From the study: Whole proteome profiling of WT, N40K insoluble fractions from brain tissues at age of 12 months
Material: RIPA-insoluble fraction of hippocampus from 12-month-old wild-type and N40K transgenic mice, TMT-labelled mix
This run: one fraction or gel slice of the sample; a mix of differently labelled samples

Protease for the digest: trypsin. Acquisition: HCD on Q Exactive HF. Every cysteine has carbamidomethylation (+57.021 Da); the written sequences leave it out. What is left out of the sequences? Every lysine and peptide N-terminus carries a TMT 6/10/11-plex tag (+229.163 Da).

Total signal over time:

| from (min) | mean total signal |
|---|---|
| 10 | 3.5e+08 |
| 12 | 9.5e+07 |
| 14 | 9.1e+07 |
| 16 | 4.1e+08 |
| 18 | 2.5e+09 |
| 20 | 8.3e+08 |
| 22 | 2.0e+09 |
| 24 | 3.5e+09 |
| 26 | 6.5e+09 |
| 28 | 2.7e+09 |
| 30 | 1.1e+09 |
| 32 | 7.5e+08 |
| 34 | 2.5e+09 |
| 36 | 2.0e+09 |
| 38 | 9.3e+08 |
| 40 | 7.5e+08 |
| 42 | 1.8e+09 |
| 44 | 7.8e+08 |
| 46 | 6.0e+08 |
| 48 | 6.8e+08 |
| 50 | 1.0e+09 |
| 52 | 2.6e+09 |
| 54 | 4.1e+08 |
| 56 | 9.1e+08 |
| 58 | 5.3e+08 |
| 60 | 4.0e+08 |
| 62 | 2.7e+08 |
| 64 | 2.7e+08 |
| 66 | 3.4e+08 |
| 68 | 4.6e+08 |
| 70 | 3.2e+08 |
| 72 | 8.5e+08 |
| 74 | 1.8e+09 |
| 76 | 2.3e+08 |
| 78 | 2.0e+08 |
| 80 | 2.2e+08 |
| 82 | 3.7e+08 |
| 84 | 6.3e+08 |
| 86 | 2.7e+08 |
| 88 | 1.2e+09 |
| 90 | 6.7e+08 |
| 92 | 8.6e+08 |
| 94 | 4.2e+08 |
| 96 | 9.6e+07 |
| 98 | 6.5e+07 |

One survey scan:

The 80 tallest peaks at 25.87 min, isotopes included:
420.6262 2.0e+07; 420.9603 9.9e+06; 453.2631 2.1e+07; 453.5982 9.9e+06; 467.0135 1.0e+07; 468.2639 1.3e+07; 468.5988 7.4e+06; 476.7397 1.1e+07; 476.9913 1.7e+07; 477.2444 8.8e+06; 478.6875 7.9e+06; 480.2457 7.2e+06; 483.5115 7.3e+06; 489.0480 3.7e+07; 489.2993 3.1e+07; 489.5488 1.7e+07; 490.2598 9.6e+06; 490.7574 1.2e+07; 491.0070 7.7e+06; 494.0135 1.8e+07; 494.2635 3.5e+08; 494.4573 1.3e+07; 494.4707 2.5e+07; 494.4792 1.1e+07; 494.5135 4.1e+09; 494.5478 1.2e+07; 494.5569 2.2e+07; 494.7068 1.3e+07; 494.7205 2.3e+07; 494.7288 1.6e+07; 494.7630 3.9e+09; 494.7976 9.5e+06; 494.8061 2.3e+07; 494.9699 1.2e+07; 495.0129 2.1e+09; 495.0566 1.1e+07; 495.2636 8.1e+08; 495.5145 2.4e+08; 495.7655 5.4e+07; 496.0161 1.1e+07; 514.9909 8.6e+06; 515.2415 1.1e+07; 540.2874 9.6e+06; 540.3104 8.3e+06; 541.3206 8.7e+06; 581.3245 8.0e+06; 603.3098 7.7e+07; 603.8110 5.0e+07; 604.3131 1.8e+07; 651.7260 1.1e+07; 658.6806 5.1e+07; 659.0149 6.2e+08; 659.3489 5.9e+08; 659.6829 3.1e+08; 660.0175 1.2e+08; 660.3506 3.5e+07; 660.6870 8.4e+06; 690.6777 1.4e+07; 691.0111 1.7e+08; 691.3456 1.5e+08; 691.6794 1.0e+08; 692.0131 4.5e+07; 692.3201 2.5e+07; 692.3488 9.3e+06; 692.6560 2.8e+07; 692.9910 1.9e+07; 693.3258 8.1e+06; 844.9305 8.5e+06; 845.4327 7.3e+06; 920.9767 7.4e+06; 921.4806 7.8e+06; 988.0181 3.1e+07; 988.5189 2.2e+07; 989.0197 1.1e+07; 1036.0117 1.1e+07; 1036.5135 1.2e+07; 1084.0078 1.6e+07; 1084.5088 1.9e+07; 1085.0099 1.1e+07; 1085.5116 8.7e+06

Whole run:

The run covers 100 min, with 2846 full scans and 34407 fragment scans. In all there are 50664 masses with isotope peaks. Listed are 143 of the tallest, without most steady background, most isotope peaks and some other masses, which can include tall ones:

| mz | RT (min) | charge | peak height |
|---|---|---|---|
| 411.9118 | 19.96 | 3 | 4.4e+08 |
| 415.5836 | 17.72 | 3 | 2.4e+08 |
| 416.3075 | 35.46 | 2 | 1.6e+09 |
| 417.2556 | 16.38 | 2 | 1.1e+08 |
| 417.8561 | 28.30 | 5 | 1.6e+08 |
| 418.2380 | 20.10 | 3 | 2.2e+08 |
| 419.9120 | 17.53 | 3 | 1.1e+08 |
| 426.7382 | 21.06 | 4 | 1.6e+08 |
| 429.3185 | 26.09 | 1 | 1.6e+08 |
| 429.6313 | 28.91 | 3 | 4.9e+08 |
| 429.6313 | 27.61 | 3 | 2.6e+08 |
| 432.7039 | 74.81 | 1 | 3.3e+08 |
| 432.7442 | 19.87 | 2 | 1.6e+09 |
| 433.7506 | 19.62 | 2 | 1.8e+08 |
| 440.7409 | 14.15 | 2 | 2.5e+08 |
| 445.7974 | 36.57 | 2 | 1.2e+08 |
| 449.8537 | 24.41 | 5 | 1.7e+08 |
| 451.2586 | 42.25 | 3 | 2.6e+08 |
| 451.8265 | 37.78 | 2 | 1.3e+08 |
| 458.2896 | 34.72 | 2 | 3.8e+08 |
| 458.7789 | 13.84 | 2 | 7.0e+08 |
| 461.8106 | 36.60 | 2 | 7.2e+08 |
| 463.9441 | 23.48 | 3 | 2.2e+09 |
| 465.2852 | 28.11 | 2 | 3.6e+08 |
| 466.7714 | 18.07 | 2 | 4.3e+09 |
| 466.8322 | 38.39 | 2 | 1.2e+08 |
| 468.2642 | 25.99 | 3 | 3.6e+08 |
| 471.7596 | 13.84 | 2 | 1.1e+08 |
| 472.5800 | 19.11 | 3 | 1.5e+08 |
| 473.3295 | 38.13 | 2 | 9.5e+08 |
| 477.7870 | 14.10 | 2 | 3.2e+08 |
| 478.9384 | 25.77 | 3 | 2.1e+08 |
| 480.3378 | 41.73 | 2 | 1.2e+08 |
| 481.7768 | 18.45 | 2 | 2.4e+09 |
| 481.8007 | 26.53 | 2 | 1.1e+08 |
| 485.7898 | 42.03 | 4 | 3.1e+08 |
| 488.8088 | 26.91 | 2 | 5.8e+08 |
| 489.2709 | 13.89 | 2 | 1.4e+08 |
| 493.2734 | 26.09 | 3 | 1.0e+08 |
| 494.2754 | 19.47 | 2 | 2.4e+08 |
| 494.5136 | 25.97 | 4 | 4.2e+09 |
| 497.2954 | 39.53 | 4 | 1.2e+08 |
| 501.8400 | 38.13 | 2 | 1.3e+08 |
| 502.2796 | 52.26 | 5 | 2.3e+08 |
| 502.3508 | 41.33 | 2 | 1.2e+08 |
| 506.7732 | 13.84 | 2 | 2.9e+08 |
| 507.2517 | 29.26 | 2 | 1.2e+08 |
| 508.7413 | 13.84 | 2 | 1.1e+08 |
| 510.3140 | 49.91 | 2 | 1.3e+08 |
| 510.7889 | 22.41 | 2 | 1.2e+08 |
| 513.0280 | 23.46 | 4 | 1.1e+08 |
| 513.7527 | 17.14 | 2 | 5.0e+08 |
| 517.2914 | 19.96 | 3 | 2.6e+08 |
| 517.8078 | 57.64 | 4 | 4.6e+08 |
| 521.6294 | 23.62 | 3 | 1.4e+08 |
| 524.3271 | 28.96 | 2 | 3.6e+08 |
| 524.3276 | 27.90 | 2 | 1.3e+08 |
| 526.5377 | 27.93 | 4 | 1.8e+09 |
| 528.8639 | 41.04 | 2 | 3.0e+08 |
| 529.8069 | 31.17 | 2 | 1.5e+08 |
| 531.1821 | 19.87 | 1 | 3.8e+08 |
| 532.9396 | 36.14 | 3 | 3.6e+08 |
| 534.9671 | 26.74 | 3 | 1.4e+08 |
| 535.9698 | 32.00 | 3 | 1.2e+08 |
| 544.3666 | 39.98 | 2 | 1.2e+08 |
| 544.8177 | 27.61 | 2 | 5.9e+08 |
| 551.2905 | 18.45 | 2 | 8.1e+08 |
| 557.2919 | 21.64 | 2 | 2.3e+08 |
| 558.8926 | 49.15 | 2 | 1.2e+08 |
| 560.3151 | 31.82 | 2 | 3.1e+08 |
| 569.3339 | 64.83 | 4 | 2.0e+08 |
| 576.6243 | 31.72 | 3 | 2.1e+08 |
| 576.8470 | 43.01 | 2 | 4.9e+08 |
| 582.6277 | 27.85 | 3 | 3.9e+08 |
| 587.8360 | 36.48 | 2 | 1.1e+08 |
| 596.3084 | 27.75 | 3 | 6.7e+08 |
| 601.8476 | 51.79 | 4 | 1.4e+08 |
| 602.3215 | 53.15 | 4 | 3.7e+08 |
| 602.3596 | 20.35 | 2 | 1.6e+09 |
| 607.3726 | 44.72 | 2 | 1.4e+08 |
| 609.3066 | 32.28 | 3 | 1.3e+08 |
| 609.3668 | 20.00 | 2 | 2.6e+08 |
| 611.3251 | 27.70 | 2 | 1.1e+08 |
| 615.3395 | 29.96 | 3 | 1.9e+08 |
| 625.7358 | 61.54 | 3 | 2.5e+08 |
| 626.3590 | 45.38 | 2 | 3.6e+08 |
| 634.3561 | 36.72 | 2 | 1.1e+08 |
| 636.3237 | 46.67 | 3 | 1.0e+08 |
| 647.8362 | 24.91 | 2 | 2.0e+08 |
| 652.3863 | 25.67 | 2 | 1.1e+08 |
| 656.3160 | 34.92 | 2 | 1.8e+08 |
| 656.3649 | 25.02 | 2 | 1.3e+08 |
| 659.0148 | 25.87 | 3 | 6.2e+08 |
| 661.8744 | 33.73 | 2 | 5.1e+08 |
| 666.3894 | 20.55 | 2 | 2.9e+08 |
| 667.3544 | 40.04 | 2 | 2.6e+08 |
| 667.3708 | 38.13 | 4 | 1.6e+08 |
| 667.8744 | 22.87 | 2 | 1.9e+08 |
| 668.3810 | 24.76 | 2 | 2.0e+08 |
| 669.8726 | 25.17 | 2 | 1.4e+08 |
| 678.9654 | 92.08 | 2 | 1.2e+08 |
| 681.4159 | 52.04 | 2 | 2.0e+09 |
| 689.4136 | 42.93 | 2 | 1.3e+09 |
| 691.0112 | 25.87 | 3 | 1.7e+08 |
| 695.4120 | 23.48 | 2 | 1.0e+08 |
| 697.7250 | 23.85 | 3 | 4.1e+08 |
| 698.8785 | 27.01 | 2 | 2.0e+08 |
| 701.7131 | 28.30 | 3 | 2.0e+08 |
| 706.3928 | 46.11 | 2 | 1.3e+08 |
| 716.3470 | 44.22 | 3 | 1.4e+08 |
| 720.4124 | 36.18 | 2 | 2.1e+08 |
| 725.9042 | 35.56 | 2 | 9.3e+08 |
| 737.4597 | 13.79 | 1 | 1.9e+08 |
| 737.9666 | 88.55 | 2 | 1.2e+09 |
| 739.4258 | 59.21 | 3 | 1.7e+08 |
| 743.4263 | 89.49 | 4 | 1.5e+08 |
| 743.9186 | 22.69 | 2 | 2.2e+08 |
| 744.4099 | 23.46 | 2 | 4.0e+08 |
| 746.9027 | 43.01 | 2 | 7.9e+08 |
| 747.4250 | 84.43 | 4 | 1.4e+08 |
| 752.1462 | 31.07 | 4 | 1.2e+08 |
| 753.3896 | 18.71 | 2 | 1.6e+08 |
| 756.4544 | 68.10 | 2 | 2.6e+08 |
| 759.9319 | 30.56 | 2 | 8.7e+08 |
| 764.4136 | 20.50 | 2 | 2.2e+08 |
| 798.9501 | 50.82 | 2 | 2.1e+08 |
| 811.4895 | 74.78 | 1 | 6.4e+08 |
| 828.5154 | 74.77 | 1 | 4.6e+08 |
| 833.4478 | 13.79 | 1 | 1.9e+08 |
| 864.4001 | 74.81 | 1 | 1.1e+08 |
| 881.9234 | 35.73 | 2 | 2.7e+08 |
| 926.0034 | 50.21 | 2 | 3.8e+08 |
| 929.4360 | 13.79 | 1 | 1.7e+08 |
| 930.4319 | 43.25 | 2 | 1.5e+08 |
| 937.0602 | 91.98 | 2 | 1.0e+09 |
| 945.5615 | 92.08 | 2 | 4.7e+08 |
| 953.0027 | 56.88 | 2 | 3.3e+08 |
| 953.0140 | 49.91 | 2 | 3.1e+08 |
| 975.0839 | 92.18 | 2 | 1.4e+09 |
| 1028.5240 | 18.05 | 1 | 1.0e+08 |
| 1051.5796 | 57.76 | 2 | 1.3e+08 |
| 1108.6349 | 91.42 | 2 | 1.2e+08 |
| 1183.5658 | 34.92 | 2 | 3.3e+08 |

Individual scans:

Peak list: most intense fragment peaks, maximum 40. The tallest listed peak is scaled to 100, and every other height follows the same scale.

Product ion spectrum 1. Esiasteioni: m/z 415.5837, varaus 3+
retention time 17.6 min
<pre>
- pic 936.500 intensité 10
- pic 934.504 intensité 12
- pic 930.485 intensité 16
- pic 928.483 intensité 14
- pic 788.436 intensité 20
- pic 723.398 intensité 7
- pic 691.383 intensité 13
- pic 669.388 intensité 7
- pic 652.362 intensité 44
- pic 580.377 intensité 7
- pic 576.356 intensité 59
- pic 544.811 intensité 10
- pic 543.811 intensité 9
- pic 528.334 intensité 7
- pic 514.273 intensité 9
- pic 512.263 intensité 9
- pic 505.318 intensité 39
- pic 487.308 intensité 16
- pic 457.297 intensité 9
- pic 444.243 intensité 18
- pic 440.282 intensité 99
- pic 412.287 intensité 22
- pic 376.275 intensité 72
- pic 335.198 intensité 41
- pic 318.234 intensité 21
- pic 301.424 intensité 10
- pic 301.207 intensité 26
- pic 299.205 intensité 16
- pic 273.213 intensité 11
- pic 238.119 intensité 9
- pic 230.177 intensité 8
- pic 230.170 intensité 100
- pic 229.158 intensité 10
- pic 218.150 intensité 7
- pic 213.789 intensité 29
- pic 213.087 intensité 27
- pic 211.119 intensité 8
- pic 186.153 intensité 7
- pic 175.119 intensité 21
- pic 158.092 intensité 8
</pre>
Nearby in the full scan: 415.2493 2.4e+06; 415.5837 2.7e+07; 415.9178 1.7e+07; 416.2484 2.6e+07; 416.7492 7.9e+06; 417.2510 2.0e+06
Putative peptide: ARPDAEK
Est. probability: 0.99
Source protein: Actin-related protein 2/3 complex subunit 2 (Arpc2, Q9CVB6)
Peaks accounted for: whole tag 230.170, b2-NH3 440.282, y1 376.275, y3 576.356, b4-NH3 652.362, b4++ 335.198, y2 505.318, internal-PD 213.087, b1 301.207, y5 788.436, y2-H2O 487.308, y4 691.383, a1 273.213, b2++ 229.158, b5-NH3 723.398, b4 669.388

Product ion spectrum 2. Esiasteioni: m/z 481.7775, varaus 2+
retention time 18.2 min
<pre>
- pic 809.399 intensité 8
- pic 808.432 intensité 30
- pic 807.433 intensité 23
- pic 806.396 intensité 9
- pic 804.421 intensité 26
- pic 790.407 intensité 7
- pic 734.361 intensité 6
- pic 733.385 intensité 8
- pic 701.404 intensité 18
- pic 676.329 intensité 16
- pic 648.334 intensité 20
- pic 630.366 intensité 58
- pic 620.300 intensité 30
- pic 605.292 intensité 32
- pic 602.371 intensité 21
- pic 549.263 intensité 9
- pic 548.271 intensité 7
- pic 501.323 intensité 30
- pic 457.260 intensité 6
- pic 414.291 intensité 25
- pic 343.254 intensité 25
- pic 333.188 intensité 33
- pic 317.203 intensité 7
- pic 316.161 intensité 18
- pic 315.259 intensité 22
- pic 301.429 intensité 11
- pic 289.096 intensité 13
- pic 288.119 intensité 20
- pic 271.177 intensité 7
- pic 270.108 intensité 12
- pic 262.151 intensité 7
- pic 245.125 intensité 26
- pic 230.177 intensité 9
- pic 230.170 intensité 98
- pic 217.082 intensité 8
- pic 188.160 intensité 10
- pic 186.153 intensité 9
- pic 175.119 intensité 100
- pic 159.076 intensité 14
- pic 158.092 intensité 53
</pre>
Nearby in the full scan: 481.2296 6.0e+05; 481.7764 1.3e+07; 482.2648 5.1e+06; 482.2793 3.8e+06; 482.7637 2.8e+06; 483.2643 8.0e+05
Putative peptide: IASEASR
Est. probability: 0.99
Source protein: Histone H2B type 1-F/J/L (H2bc7, P10853) (or a close relative)
Peaks accounted for: y1 175.119, whole tag 230.170, b4 630.366, y1-NH3 158.092, y3 333.188, b3 501.323, y6 620.300, y2-NH3 245.125, b1 343.254, b2 414.291, a1 315.259, a4 602.371, internal-ASE 288.119, y3-NH3 316.161, b5 701.404, internal-AS 159.076, internal-ASE-H2O 270.108, y5 549.263, internal-SE 217.082, y2 262.151

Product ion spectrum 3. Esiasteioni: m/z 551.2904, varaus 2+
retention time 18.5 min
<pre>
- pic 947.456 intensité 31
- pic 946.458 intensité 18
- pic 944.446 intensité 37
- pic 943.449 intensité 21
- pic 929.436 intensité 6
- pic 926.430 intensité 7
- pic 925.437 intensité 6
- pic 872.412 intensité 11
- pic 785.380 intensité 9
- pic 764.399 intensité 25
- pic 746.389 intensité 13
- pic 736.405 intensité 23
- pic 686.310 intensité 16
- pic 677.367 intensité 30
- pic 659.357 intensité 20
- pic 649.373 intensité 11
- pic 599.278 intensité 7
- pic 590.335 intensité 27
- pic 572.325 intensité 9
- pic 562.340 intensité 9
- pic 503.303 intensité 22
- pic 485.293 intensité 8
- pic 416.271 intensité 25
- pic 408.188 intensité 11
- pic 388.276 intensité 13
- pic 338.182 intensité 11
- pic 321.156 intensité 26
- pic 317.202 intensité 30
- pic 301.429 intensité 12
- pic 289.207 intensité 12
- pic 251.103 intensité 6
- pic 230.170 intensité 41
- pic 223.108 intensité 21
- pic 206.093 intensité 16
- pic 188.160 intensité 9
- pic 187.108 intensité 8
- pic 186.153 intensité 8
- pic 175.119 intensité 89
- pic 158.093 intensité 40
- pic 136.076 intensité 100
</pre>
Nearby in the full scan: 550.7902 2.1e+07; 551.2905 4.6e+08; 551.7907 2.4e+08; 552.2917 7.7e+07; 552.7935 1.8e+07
Putative peptide: SVSSSSYR
Est. probability: 0.99
Source protein: Vimentin (Vim, P20152)
Peaks accounted for: immonium Y 136.076, y1 175.119, whole tag 230.170, y1-NH3 158.093, b5 677.367, b1 317.202, b4 590.335, y2-NH3 321.156, b2 416.271, b6 764.399, a6 736.405, b3 503.303, internal-SY-CO 223.108, b5-H2O 659.357, y6 686.310, a2 388.276, b6-H2O 746.389, a1 289.207, a5 649.373, y2 338.182, y3-NH3 408.188, b4-H2O 572.325, a4 562.340, y7 785.380, internal-VS 187.108, b3-H2O 485.293, y5 599.278, internal-SY 251.103

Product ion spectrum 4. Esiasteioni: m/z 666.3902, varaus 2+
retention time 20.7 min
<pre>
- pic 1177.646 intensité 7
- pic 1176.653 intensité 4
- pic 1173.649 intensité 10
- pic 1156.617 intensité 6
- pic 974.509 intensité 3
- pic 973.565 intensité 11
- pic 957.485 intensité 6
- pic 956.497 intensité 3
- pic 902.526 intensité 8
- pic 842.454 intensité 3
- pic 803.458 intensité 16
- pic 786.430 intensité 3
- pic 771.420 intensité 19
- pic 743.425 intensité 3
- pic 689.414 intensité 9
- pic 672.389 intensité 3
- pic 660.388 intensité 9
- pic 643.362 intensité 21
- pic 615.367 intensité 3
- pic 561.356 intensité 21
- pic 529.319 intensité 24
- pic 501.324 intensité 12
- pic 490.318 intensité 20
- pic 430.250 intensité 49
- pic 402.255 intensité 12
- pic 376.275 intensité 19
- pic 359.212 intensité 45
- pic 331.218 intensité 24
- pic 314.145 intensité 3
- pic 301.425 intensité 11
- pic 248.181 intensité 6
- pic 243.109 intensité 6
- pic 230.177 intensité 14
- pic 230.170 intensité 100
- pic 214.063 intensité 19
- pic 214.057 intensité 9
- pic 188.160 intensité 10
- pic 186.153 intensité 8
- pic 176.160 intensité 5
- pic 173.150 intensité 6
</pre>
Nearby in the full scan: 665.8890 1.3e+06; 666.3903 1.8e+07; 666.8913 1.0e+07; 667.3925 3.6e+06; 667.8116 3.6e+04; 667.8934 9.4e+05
Putative peptide: EAVNQANK
Est. probability: 0.99
Source protein: Glutamate receptor ionotropic, NMDA 1 (Grin1, P35438)
Peaks accounted for: whole tag 230.170, b2 430.250, b1 359.212, b3 529.319, a1 331.218, y3 561.356, b4 643.362, y2 490.318, b5 771.420, y1 376.275, y5 803.458, a3 501.324, a2 402.255, y7 973.565, y4 689.414, y6 902.526, internal-NQ 243.109, y4-NH3 672.389, y5-NH3 786.430, a5 743.425, b7 956.497, b6 842.454, a4 615.367, internal-NQA 314.145

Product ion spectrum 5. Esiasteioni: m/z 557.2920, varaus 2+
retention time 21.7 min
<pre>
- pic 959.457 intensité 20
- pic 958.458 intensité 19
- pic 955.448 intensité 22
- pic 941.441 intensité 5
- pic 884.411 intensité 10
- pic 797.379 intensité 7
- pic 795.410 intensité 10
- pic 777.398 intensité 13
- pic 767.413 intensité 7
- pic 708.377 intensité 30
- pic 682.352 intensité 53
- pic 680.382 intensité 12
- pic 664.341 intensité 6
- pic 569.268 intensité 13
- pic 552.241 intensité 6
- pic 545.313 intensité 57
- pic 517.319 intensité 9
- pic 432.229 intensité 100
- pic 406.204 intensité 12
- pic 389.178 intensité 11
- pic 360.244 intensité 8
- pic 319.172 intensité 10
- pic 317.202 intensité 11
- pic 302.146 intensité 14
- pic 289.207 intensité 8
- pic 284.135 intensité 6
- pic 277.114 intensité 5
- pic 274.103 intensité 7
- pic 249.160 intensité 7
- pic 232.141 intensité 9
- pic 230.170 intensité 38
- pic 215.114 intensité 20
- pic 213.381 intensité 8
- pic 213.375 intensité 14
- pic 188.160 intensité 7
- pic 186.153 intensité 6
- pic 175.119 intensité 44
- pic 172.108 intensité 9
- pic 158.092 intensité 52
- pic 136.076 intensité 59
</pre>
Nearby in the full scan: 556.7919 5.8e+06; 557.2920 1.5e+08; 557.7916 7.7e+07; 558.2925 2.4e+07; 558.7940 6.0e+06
Putative peptide: SDLYSSGR
Est. probability: 0.99
Source protein: RNA-binding motif protein, X chromosome (Rbmx, Q9WV02) (or a close relative)
Peaks accounted for: b2 432.229, immonium Y 136.076, b3 545.313, y6 682.352, y1-NH3 158.092, y1 175.119, whole tag 230.170, b4 708.377, y2-NH3 215.114, y3-NH3 302.146, y5 569.268, b5-H2O 777.398, a4 680.382, y4 406.204, b1 317.202, y4-NH3 389.178, y3 319.172, b5 795.410, a3 517.319, y2 232.141, a1 289.207, a5 767.413, y7 797.379, y6-H2O 664.341, y5-NH3 552.241

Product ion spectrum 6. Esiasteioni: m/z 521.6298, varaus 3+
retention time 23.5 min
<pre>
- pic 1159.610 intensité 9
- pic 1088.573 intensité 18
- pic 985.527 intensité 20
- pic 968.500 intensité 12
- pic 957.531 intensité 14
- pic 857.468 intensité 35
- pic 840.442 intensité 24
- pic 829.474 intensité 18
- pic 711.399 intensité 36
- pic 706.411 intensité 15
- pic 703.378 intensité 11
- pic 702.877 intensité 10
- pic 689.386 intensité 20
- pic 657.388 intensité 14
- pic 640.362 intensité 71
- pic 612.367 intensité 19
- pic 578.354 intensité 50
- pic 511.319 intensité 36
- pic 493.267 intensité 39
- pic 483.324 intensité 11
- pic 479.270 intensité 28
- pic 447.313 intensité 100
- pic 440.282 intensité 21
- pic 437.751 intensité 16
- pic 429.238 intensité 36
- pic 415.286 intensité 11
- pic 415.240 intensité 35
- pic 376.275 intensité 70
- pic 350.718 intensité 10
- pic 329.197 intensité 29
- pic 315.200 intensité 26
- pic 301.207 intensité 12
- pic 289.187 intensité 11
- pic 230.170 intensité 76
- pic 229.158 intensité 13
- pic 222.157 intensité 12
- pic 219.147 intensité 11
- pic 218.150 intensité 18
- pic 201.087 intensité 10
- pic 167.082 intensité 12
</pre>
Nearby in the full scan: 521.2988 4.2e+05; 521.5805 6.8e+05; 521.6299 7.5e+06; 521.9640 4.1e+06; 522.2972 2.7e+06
Putative peptide: ARAEAEQMAK
Est. probability: 0.99
Source protein: Flotillin-1 (Flot1, O08917)
Peaks accounted for: y2 447.313, whole tag 230.170, b4-NH3 640.362, y1 376.275, y3 578.354, b7++ 493.267, b3-NH3 511.319, b5-NH3 711.399, b6++ 429.238, b6 857.468, b4++ 329.197, b6-NH3 840.442, b2-NH3 440.282, b7 985.527, y4-NH3 689.386, a6 829.474, y4 706.411, b4 657.388, a7 957.531, b2++ 229.158, b1 301.207, b7-NH3 968.500, internal-AE 201.087

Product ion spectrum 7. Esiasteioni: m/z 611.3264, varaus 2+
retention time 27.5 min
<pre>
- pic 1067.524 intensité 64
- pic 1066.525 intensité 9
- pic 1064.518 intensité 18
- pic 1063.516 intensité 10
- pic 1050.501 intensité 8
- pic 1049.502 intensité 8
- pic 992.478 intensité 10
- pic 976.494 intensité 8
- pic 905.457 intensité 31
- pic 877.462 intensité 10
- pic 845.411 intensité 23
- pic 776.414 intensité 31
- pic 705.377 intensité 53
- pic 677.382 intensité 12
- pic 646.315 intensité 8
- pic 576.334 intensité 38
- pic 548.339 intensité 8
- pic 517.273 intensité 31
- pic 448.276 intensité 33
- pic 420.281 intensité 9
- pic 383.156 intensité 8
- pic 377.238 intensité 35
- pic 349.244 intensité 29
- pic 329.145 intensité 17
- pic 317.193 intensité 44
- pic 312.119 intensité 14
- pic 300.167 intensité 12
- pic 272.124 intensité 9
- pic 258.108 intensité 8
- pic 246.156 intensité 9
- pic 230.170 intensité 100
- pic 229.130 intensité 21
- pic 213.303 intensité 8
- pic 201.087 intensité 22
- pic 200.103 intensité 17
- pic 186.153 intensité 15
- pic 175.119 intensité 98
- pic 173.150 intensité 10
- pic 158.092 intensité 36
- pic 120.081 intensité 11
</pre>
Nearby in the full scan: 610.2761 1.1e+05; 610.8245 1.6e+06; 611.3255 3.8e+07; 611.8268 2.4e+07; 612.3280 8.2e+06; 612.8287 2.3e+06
Putative peptide: FAQEAEAAR
Est. probability: 0.99
Source protein: Neurofilament heavy polypeptide (Nefh, P19246)
Peaks accounted for: whole tag 230.170, y1 175.119, b4 705.377, y3 317.193, b3 576.334, y1-NH3 158.092, b1 377.238, b2 448.276, b5 776.414, y5 517.273, b6 905.457, a1 349.244, y8 845.411, internal-EA 201.087, y2-NH3 229.130, internal-AQ 200.103, internal-AQE 329.145, a4 677.382, y3-NH3 300.167, immonium F 120.081, a6 877.462, internal-AEA 272.124, y2 246.156, a2 420.281, internal-QE 258.108, y6 646.315, a3 548.339, b7 976.494

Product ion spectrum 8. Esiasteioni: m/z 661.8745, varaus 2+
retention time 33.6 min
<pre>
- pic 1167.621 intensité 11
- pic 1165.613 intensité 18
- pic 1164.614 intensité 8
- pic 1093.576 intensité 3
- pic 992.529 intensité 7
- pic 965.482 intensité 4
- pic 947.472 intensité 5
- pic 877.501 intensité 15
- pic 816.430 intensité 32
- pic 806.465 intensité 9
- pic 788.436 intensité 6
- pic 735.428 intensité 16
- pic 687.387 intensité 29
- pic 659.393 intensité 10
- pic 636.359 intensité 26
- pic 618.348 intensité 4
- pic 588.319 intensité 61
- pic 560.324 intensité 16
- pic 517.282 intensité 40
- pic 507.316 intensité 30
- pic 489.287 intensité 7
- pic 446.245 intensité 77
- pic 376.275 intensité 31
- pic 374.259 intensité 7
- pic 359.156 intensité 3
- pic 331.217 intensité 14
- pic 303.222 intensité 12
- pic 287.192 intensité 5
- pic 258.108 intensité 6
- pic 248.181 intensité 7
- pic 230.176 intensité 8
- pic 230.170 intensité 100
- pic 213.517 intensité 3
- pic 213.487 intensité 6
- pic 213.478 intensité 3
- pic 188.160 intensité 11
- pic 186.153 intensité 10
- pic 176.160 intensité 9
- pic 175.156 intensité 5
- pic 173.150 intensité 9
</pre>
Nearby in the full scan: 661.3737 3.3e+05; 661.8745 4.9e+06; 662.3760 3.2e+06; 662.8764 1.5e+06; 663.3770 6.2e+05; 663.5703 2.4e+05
Putative peptide: TDAAVEMK
Est. probability: 0.99
Source protein: Drebrin (Dbn1, Q9QXS6)
Peaks accounted for: whole tag 230.170, b2 446.245, b4 588.319, b3 517.282, b6 816.430, y1 376.275, y2 507.316, b5 687.387, y3 636.359, a4 560.324, y4 735.428, y6 877.501, b1 331.217, a1 303.222, a5 659.393, y5 806.465, a3 489.287, y7 992.529, internal-DAA 258.108, a6 788.436, b7 947.472, y3-H2O 618.348

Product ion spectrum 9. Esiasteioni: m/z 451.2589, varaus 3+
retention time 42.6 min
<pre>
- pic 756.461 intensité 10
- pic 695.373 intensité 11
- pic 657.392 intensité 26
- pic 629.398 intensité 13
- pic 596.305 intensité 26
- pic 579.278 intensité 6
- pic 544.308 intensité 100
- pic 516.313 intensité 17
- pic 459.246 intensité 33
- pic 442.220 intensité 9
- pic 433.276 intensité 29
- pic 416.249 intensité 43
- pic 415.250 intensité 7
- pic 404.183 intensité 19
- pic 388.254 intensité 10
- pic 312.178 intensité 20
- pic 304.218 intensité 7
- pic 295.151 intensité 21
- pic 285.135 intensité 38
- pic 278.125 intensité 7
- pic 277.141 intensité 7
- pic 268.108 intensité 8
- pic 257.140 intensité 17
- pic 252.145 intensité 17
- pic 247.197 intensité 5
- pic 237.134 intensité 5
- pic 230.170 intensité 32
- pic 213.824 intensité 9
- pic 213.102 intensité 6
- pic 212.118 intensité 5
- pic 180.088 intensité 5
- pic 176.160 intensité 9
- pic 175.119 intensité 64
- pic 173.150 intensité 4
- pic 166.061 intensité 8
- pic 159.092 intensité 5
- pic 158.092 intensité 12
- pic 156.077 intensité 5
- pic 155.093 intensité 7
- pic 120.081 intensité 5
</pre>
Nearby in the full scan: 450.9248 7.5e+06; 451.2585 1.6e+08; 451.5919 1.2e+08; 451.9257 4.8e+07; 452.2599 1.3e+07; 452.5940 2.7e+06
Putative peptide: WQIVHFHR
Est. probability: 0.99
Source protein: Calcium/calmodulin-dependent protein kinase type II subunit alpha (Camk2a, P11798)
Peaks accounted for: b2 544.308, y1 175.119, b1 416.249, internal-HF 285.135, y3 459.246, whole tag 230.170, y4 596.305, b3 657.392, y2-NH3 295.151, y2 312.178, internal-HF-CO 257.140, a2 516.313, a3 629.398, y1-NH3 158.092, y5 695.373, a1 388.254, b4 756.461, y3-NH3 442.220, y4-NH3 579.278, internal-VH 237.134, immonium F 120.081, immonium W 159.092

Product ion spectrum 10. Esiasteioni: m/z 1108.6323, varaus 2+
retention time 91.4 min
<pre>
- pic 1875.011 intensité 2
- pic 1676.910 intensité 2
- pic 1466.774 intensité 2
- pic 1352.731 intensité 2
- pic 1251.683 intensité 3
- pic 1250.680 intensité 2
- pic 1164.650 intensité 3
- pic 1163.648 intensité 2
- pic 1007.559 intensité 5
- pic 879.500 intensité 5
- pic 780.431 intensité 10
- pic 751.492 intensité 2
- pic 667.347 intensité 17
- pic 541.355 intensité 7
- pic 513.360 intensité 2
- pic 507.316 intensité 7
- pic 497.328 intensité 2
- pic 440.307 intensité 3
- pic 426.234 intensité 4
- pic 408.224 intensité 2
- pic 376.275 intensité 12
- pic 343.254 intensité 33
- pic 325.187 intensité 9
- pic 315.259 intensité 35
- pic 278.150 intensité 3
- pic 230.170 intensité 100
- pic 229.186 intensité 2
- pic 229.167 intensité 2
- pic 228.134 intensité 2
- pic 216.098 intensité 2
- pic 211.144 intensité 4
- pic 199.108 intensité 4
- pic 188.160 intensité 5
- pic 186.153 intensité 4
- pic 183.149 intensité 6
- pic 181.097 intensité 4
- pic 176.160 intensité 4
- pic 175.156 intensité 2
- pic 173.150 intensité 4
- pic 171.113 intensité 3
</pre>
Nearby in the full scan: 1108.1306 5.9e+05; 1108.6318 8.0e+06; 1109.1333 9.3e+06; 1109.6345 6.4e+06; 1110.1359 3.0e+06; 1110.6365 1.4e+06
Putative peptide: IPTPLNTSGVQVICMK
Est. probability: 0.99
Source protein: AP-2 complex subunit mu (Ap2m1, P84091)
Peaks accounted for: whole tag 230.170, a1 315.259, b1 343.254, y3 667.347, y1 376.275, y4 780.431, internal-PLN 325.187, y2 507.316, b3 541.355, internal-PL-CO 183.149, y5 879.500, y6 1007.559, internal-PL 211.144, internal-TPLN 426.234, internal-PT-H2O 181.097, internal-PT 199.108, y9 13C 1251.683, internal-PT-CO 171.113, b2 440.307, y8 13C 1164.650, y8 1163.648, internal-LN 228.134, a3 513.360, y9 1250.680, internal-NT 216.098, b5 751.492

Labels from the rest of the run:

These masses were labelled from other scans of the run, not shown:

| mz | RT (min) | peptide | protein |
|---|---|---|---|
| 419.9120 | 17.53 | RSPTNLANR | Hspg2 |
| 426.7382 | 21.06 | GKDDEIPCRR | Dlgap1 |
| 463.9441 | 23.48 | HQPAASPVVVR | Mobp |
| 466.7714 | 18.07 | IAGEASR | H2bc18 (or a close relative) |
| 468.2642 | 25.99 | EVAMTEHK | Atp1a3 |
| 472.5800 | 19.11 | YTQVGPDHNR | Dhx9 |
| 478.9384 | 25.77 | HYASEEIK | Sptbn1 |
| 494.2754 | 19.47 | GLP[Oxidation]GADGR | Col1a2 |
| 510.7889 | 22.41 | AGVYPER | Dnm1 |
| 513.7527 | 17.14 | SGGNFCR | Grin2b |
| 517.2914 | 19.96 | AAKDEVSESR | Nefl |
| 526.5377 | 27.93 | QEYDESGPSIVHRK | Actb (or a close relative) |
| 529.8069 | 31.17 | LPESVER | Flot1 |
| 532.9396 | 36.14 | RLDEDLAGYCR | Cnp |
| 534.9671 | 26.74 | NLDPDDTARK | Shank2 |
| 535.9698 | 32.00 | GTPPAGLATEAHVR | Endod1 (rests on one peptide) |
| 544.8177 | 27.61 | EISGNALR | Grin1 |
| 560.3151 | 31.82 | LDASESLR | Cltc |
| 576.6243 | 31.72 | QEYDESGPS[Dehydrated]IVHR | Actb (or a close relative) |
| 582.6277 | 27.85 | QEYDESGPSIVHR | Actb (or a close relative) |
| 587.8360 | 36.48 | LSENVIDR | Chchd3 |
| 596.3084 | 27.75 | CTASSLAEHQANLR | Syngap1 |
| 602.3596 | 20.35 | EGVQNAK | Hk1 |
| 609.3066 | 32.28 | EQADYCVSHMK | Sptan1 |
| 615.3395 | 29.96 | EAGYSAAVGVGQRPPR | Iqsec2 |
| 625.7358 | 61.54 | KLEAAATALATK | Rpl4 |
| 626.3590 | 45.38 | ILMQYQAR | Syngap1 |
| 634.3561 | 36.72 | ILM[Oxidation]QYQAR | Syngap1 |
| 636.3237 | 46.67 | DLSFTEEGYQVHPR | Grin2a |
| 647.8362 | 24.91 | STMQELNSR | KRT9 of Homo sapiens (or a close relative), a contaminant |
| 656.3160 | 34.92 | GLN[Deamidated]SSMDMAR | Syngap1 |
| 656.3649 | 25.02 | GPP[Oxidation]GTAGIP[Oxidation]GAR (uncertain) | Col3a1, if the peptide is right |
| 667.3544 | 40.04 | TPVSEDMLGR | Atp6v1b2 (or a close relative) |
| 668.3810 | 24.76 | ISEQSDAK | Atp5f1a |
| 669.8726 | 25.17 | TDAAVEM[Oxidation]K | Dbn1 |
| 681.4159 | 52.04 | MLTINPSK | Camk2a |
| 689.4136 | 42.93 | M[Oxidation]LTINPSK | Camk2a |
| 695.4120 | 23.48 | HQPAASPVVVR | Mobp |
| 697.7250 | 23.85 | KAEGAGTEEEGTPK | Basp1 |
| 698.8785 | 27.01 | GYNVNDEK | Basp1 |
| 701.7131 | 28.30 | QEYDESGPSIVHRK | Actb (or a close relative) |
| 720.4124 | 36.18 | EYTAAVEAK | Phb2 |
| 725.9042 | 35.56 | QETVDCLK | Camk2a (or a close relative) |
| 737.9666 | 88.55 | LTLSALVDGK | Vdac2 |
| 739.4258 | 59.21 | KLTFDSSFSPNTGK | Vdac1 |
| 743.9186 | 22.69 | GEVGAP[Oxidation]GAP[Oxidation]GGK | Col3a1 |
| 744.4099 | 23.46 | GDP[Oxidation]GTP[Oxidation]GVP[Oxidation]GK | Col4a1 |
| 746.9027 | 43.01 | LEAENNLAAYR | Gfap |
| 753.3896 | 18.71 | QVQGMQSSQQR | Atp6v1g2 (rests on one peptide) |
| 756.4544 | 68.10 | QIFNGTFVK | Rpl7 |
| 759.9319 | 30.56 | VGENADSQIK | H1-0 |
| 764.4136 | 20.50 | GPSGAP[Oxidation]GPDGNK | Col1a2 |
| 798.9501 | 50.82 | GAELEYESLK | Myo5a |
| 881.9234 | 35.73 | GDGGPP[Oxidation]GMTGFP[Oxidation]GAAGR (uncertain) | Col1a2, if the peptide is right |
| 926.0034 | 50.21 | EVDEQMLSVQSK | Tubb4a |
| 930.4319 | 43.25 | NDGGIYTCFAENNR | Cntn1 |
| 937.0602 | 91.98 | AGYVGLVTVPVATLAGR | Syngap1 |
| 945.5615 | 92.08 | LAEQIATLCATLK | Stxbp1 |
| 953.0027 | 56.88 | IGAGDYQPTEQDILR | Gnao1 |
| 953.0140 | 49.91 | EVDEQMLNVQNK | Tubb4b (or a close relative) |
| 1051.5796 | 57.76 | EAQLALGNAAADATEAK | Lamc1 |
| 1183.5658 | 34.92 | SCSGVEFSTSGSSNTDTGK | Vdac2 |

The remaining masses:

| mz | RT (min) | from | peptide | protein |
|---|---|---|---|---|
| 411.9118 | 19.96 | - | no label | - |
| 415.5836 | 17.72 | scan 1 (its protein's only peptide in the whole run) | ARPDAEK | Arpc2 (rests on one peptide) |
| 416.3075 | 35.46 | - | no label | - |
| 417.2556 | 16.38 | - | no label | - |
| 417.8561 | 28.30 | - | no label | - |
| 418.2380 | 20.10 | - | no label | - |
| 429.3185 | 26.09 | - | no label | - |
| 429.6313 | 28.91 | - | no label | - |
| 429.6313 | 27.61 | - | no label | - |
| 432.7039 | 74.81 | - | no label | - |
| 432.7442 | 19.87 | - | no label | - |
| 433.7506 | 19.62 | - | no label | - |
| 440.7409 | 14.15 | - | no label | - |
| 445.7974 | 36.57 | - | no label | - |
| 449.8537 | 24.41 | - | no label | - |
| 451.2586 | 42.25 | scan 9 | WQIVHFHR | Camk2a |
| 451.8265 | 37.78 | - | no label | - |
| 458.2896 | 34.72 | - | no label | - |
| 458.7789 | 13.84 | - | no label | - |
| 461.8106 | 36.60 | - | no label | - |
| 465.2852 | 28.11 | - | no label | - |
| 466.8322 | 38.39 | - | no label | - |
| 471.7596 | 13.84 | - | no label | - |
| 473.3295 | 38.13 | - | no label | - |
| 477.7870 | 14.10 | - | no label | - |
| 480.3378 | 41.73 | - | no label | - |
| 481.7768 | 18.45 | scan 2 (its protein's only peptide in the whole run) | IASEASR | H2bc7 (or a close relative) (rests on one peptide) |
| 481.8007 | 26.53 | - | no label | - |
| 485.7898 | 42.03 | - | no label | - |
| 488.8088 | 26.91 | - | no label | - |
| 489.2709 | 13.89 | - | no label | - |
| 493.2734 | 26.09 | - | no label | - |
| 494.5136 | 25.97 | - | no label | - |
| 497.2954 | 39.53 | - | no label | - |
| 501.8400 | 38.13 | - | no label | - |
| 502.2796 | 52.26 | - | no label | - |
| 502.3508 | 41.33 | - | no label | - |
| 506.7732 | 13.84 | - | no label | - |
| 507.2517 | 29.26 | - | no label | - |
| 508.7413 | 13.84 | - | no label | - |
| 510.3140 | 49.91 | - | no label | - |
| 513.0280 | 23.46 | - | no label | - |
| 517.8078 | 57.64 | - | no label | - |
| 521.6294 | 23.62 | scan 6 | ARAEAEQMAK | Flot1 |
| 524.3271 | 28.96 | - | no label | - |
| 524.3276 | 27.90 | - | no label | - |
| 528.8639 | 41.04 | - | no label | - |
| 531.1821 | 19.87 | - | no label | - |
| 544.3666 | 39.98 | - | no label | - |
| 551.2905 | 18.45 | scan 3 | SVSSSSYR | Vim |
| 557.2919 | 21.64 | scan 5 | SDLYSSGR | Rbmx (or a close relative) |
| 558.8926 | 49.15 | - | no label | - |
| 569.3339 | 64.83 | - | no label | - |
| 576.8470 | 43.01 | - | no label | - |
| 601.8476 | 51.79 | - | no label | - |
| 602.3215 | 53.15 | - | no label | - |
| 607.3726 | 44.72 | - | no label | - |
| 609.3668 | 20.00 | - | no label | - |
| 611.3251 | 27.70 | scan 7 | FAQEAEAAR | Nefh |
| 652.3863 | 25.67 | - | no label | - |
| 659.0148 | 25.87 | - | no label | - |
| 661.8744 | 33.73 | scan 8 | TDAAVEMK | Dbn1 |
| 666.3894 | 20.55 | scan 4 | EAVNQANK | Grin1 |
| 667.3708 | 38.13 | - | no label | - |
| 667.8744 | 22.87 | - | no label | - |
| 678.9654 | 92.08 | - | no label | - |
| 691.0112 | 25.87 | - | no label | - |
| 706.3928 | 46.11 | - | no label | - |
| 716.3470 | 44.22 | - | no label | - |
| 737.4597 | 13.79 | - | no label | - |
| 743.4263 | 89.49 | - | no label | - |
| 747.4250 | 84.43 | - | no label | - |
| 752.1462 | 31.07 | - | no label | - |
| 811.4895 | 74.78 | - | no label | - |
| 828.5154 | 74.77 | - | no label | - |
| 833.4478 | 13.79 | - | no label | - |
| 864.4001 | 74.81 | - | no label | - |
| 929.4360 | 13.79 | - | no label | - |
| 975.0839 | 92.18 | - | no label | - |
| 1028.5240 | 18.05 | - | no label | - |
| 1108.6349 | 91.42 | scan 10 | IPTPLNTSGVQVICMK | Ap2m1 |

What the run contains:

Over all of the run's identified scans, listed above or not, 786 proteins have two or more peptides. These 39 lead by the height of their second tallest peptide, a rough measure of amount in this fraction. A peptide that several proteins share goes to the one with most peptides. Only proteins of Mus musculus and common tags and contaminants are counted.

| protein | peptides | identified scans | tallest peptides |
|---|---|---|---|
| Calcium/calmodulin-dependent protein kinase type II subunit alpha (Camk2a, P11798) | 11 | 126 | 2.0e+09 9.3e+08 2.6e+08 |
| Histone H2B type 2-B (H2bc18, Q64525) (or a close relative) | 5 | 23 | 4.3e+09 8.3e+08 3.0e+07 |
| Ras/Rap GTPase-activating protein SynGAP (Syngap1, F6SEU4) | 19 | 97 | 1.0e+09 6.7e+08 3.6e+08 |
| Actin, cytoplasmic 1 (Actb, P60710) | 21 | 110 | 1.8e+09 3.9e+08 9.8e+07 |
| Non-selective voltage-gated ion channel VDAC2 (Vdac2, Q60930) | 6 | 48 | 1.2e+09 3.3e+08 8.6e+06 |
| Glutamate receptor ionotropic, NMDA 1 (Grin1, P35438) | 8 | 20 | 5.9e+08 2.9e+08 1.6e+08 |
| Clathrin heavy chain 1 (Cltc, Q68FD5) | 24 | 74 | 3.1e+08 2.5e+08 2.3e+07 |
| Collagen alpha-2(I) chain (Col1a2, Q01149) | 10 | 19 | 2.7e+08 2.4e+08 2.2e+08 |
| Brain acid soluble protein 1 (Basp1, Q91XV3) | 2 | 9 | 4.1e+08 2.0e+08 |
| Non-selective voltage-gated ion channel VDAC1 (Vdac1, Q60932) | 11 | 53 | 3.4e+08 1.7e+08 5.7e+06 |
| Flotillin-1 (Flot1, O08917) | 6 | 18 | 1.7e+08 1.5e+08 1.4e+08 |
| Spectrin alpha chain, non-erythrocytic 1 (Sptan1, P16546) | 17 | 41 | 2.6e+08 1.3e+08 6.9e+07 |
| Collagen alpha-1(III) chain (Col3a1, P08121) | 10 | 20 | 2.2e+08 1.3e+08 7.2e+07 |
| IQ motif and SEC7 domain-containing protein 2 (Iqsec2, Q5DU25) | 11 | 36 | 1.9e+08 8.9e+07 1.3e+07 |
| Dynamin-1 (Dnm1, P39053) | 3 | 16 | 1.2e+08 8.7e+07 2.9e+06 |
| Myosin-10 (Myh10, Q61879) | 9 | 15 | 3.1e+08 8.3e+07 6.0e+07 |
| Neurofilament heavy polypeptide (Nefh, P19246) | 6 | 12 | 1.1e+08 8.1e+07 1.6e+07 |
| Myosin-9 (Myh9, Q8VDD5) | 13 | 26 | 8.4e+07 7.5e+07 2.8e+07 |
| Large ribosomal subunit protein uL4 (Rpl4, Q9D8E6) | 6 | 27 | 2.5e+08 7.1e+07 5.0e+07 |
| ATP-dependent RNA helicase A (Dhx9, O70133) | 8 | 11 | 1.5e+08 7.1e+07 3.7e+06 |
| Basement membrane-specific heparan sulfate proteoglycan core protein (Hspg2, E9PZ16) | 18 | 37 | 1.1e+08 6.5e+07 2.8e+07 |
| RNA-binding motif protein, X chromosome (Rbmx, Q9WV02) (or a close relative) | 3 | 6 | 2.3e+08 6.0e+07 1.1e+05 |
| Dynamin-1-like protein (Dnm1l, Q8K1M6) | 6 | 13 | 9.6e+07 5.8e+07 1.2e+07 |
| Laminin subunit alpha-2 (Lama2, Q60675) | 7 | 12 | 9.3e+07 5.6e+07 2.8e+07 |
| Neurofilament light polypeptide (Nefl, P08551) | 8 | 19 | 2.6e+08 5.4e+07 5.3e+07 |
| Tubulin beta-4A chain (Tubb4a, Q9D6F9) | 15 | 66 | 3.8e+08 5.0e+07 1.0e+07 |
| Collagen alpha-2(VI) chain (Col6a2, Q02788) | 3 | 7 | 5.8e+07 4.7e+07 4.0e+06 |
| Unconventional myosin-Va (Myo5a, Q99104) | 15 | 34 | 2.1e+08 4.4e+07 9.7e+06 |
| Glial fibrillary acidic protein (Gfap, P03995) | 11 | 80 | 7.9e+08 4.3e+07 8.9e+06 |
| Neurofilament medium polypeptide (Nefm, P08553) | 6 | 24 | 8.6e+07 4.1e+07 3.5e+07 |
| Actin, alpha cardiac muscle 1 (Actc1, P68033) (or a close relative) | 5 | 10 | 6.6e+07 4.1e+07 2.1e+07 |
| Mitochondrial glutamate carrier 1 (Slc25a22, Q9D6M3) | 2 | 4 | 8.3e+07 4.0e+07 |
| Dihydropyrimidinase-related protein 3 (Dpysl3, Q62188) | 3 | 3 | 7.8e+07 3.7e+07 1.8e+05 |
| Large ribosomal subunit protein uL30 (Rpl7, P14148) | 4 | 13 | 2.6e+08 3.6e+07 4.9e+06 |
| NADH dehydrogenase [ubiquinone] iron-sulfur protein 4, mitochondrial (Ndufs4, Q9CXZ1) | 3 | 7 | 4.6e+07 3.6e+07 1.2e+06 |
| Neuromodulin (Gap43, P06837) | 4 | 5 | 6.7e+07 3.4e+07 7.0e+06 |
| Laminin subunit alpha-5 (Lama5, Q61001) | 11 | 26 | 7.1e+07 3.3e+07 2.1e+07 |
| MICOS complex subunit Mic19 (Chchd3, Q9CRB9) | 2 | 7 | 1.1e+08 3.2e+07 |
| Aconitate hydratase, mitochondrial (Aco2, Q99KI0) | 8 | 14 | 4.2e+07 3.1e+07 7.7e+05 |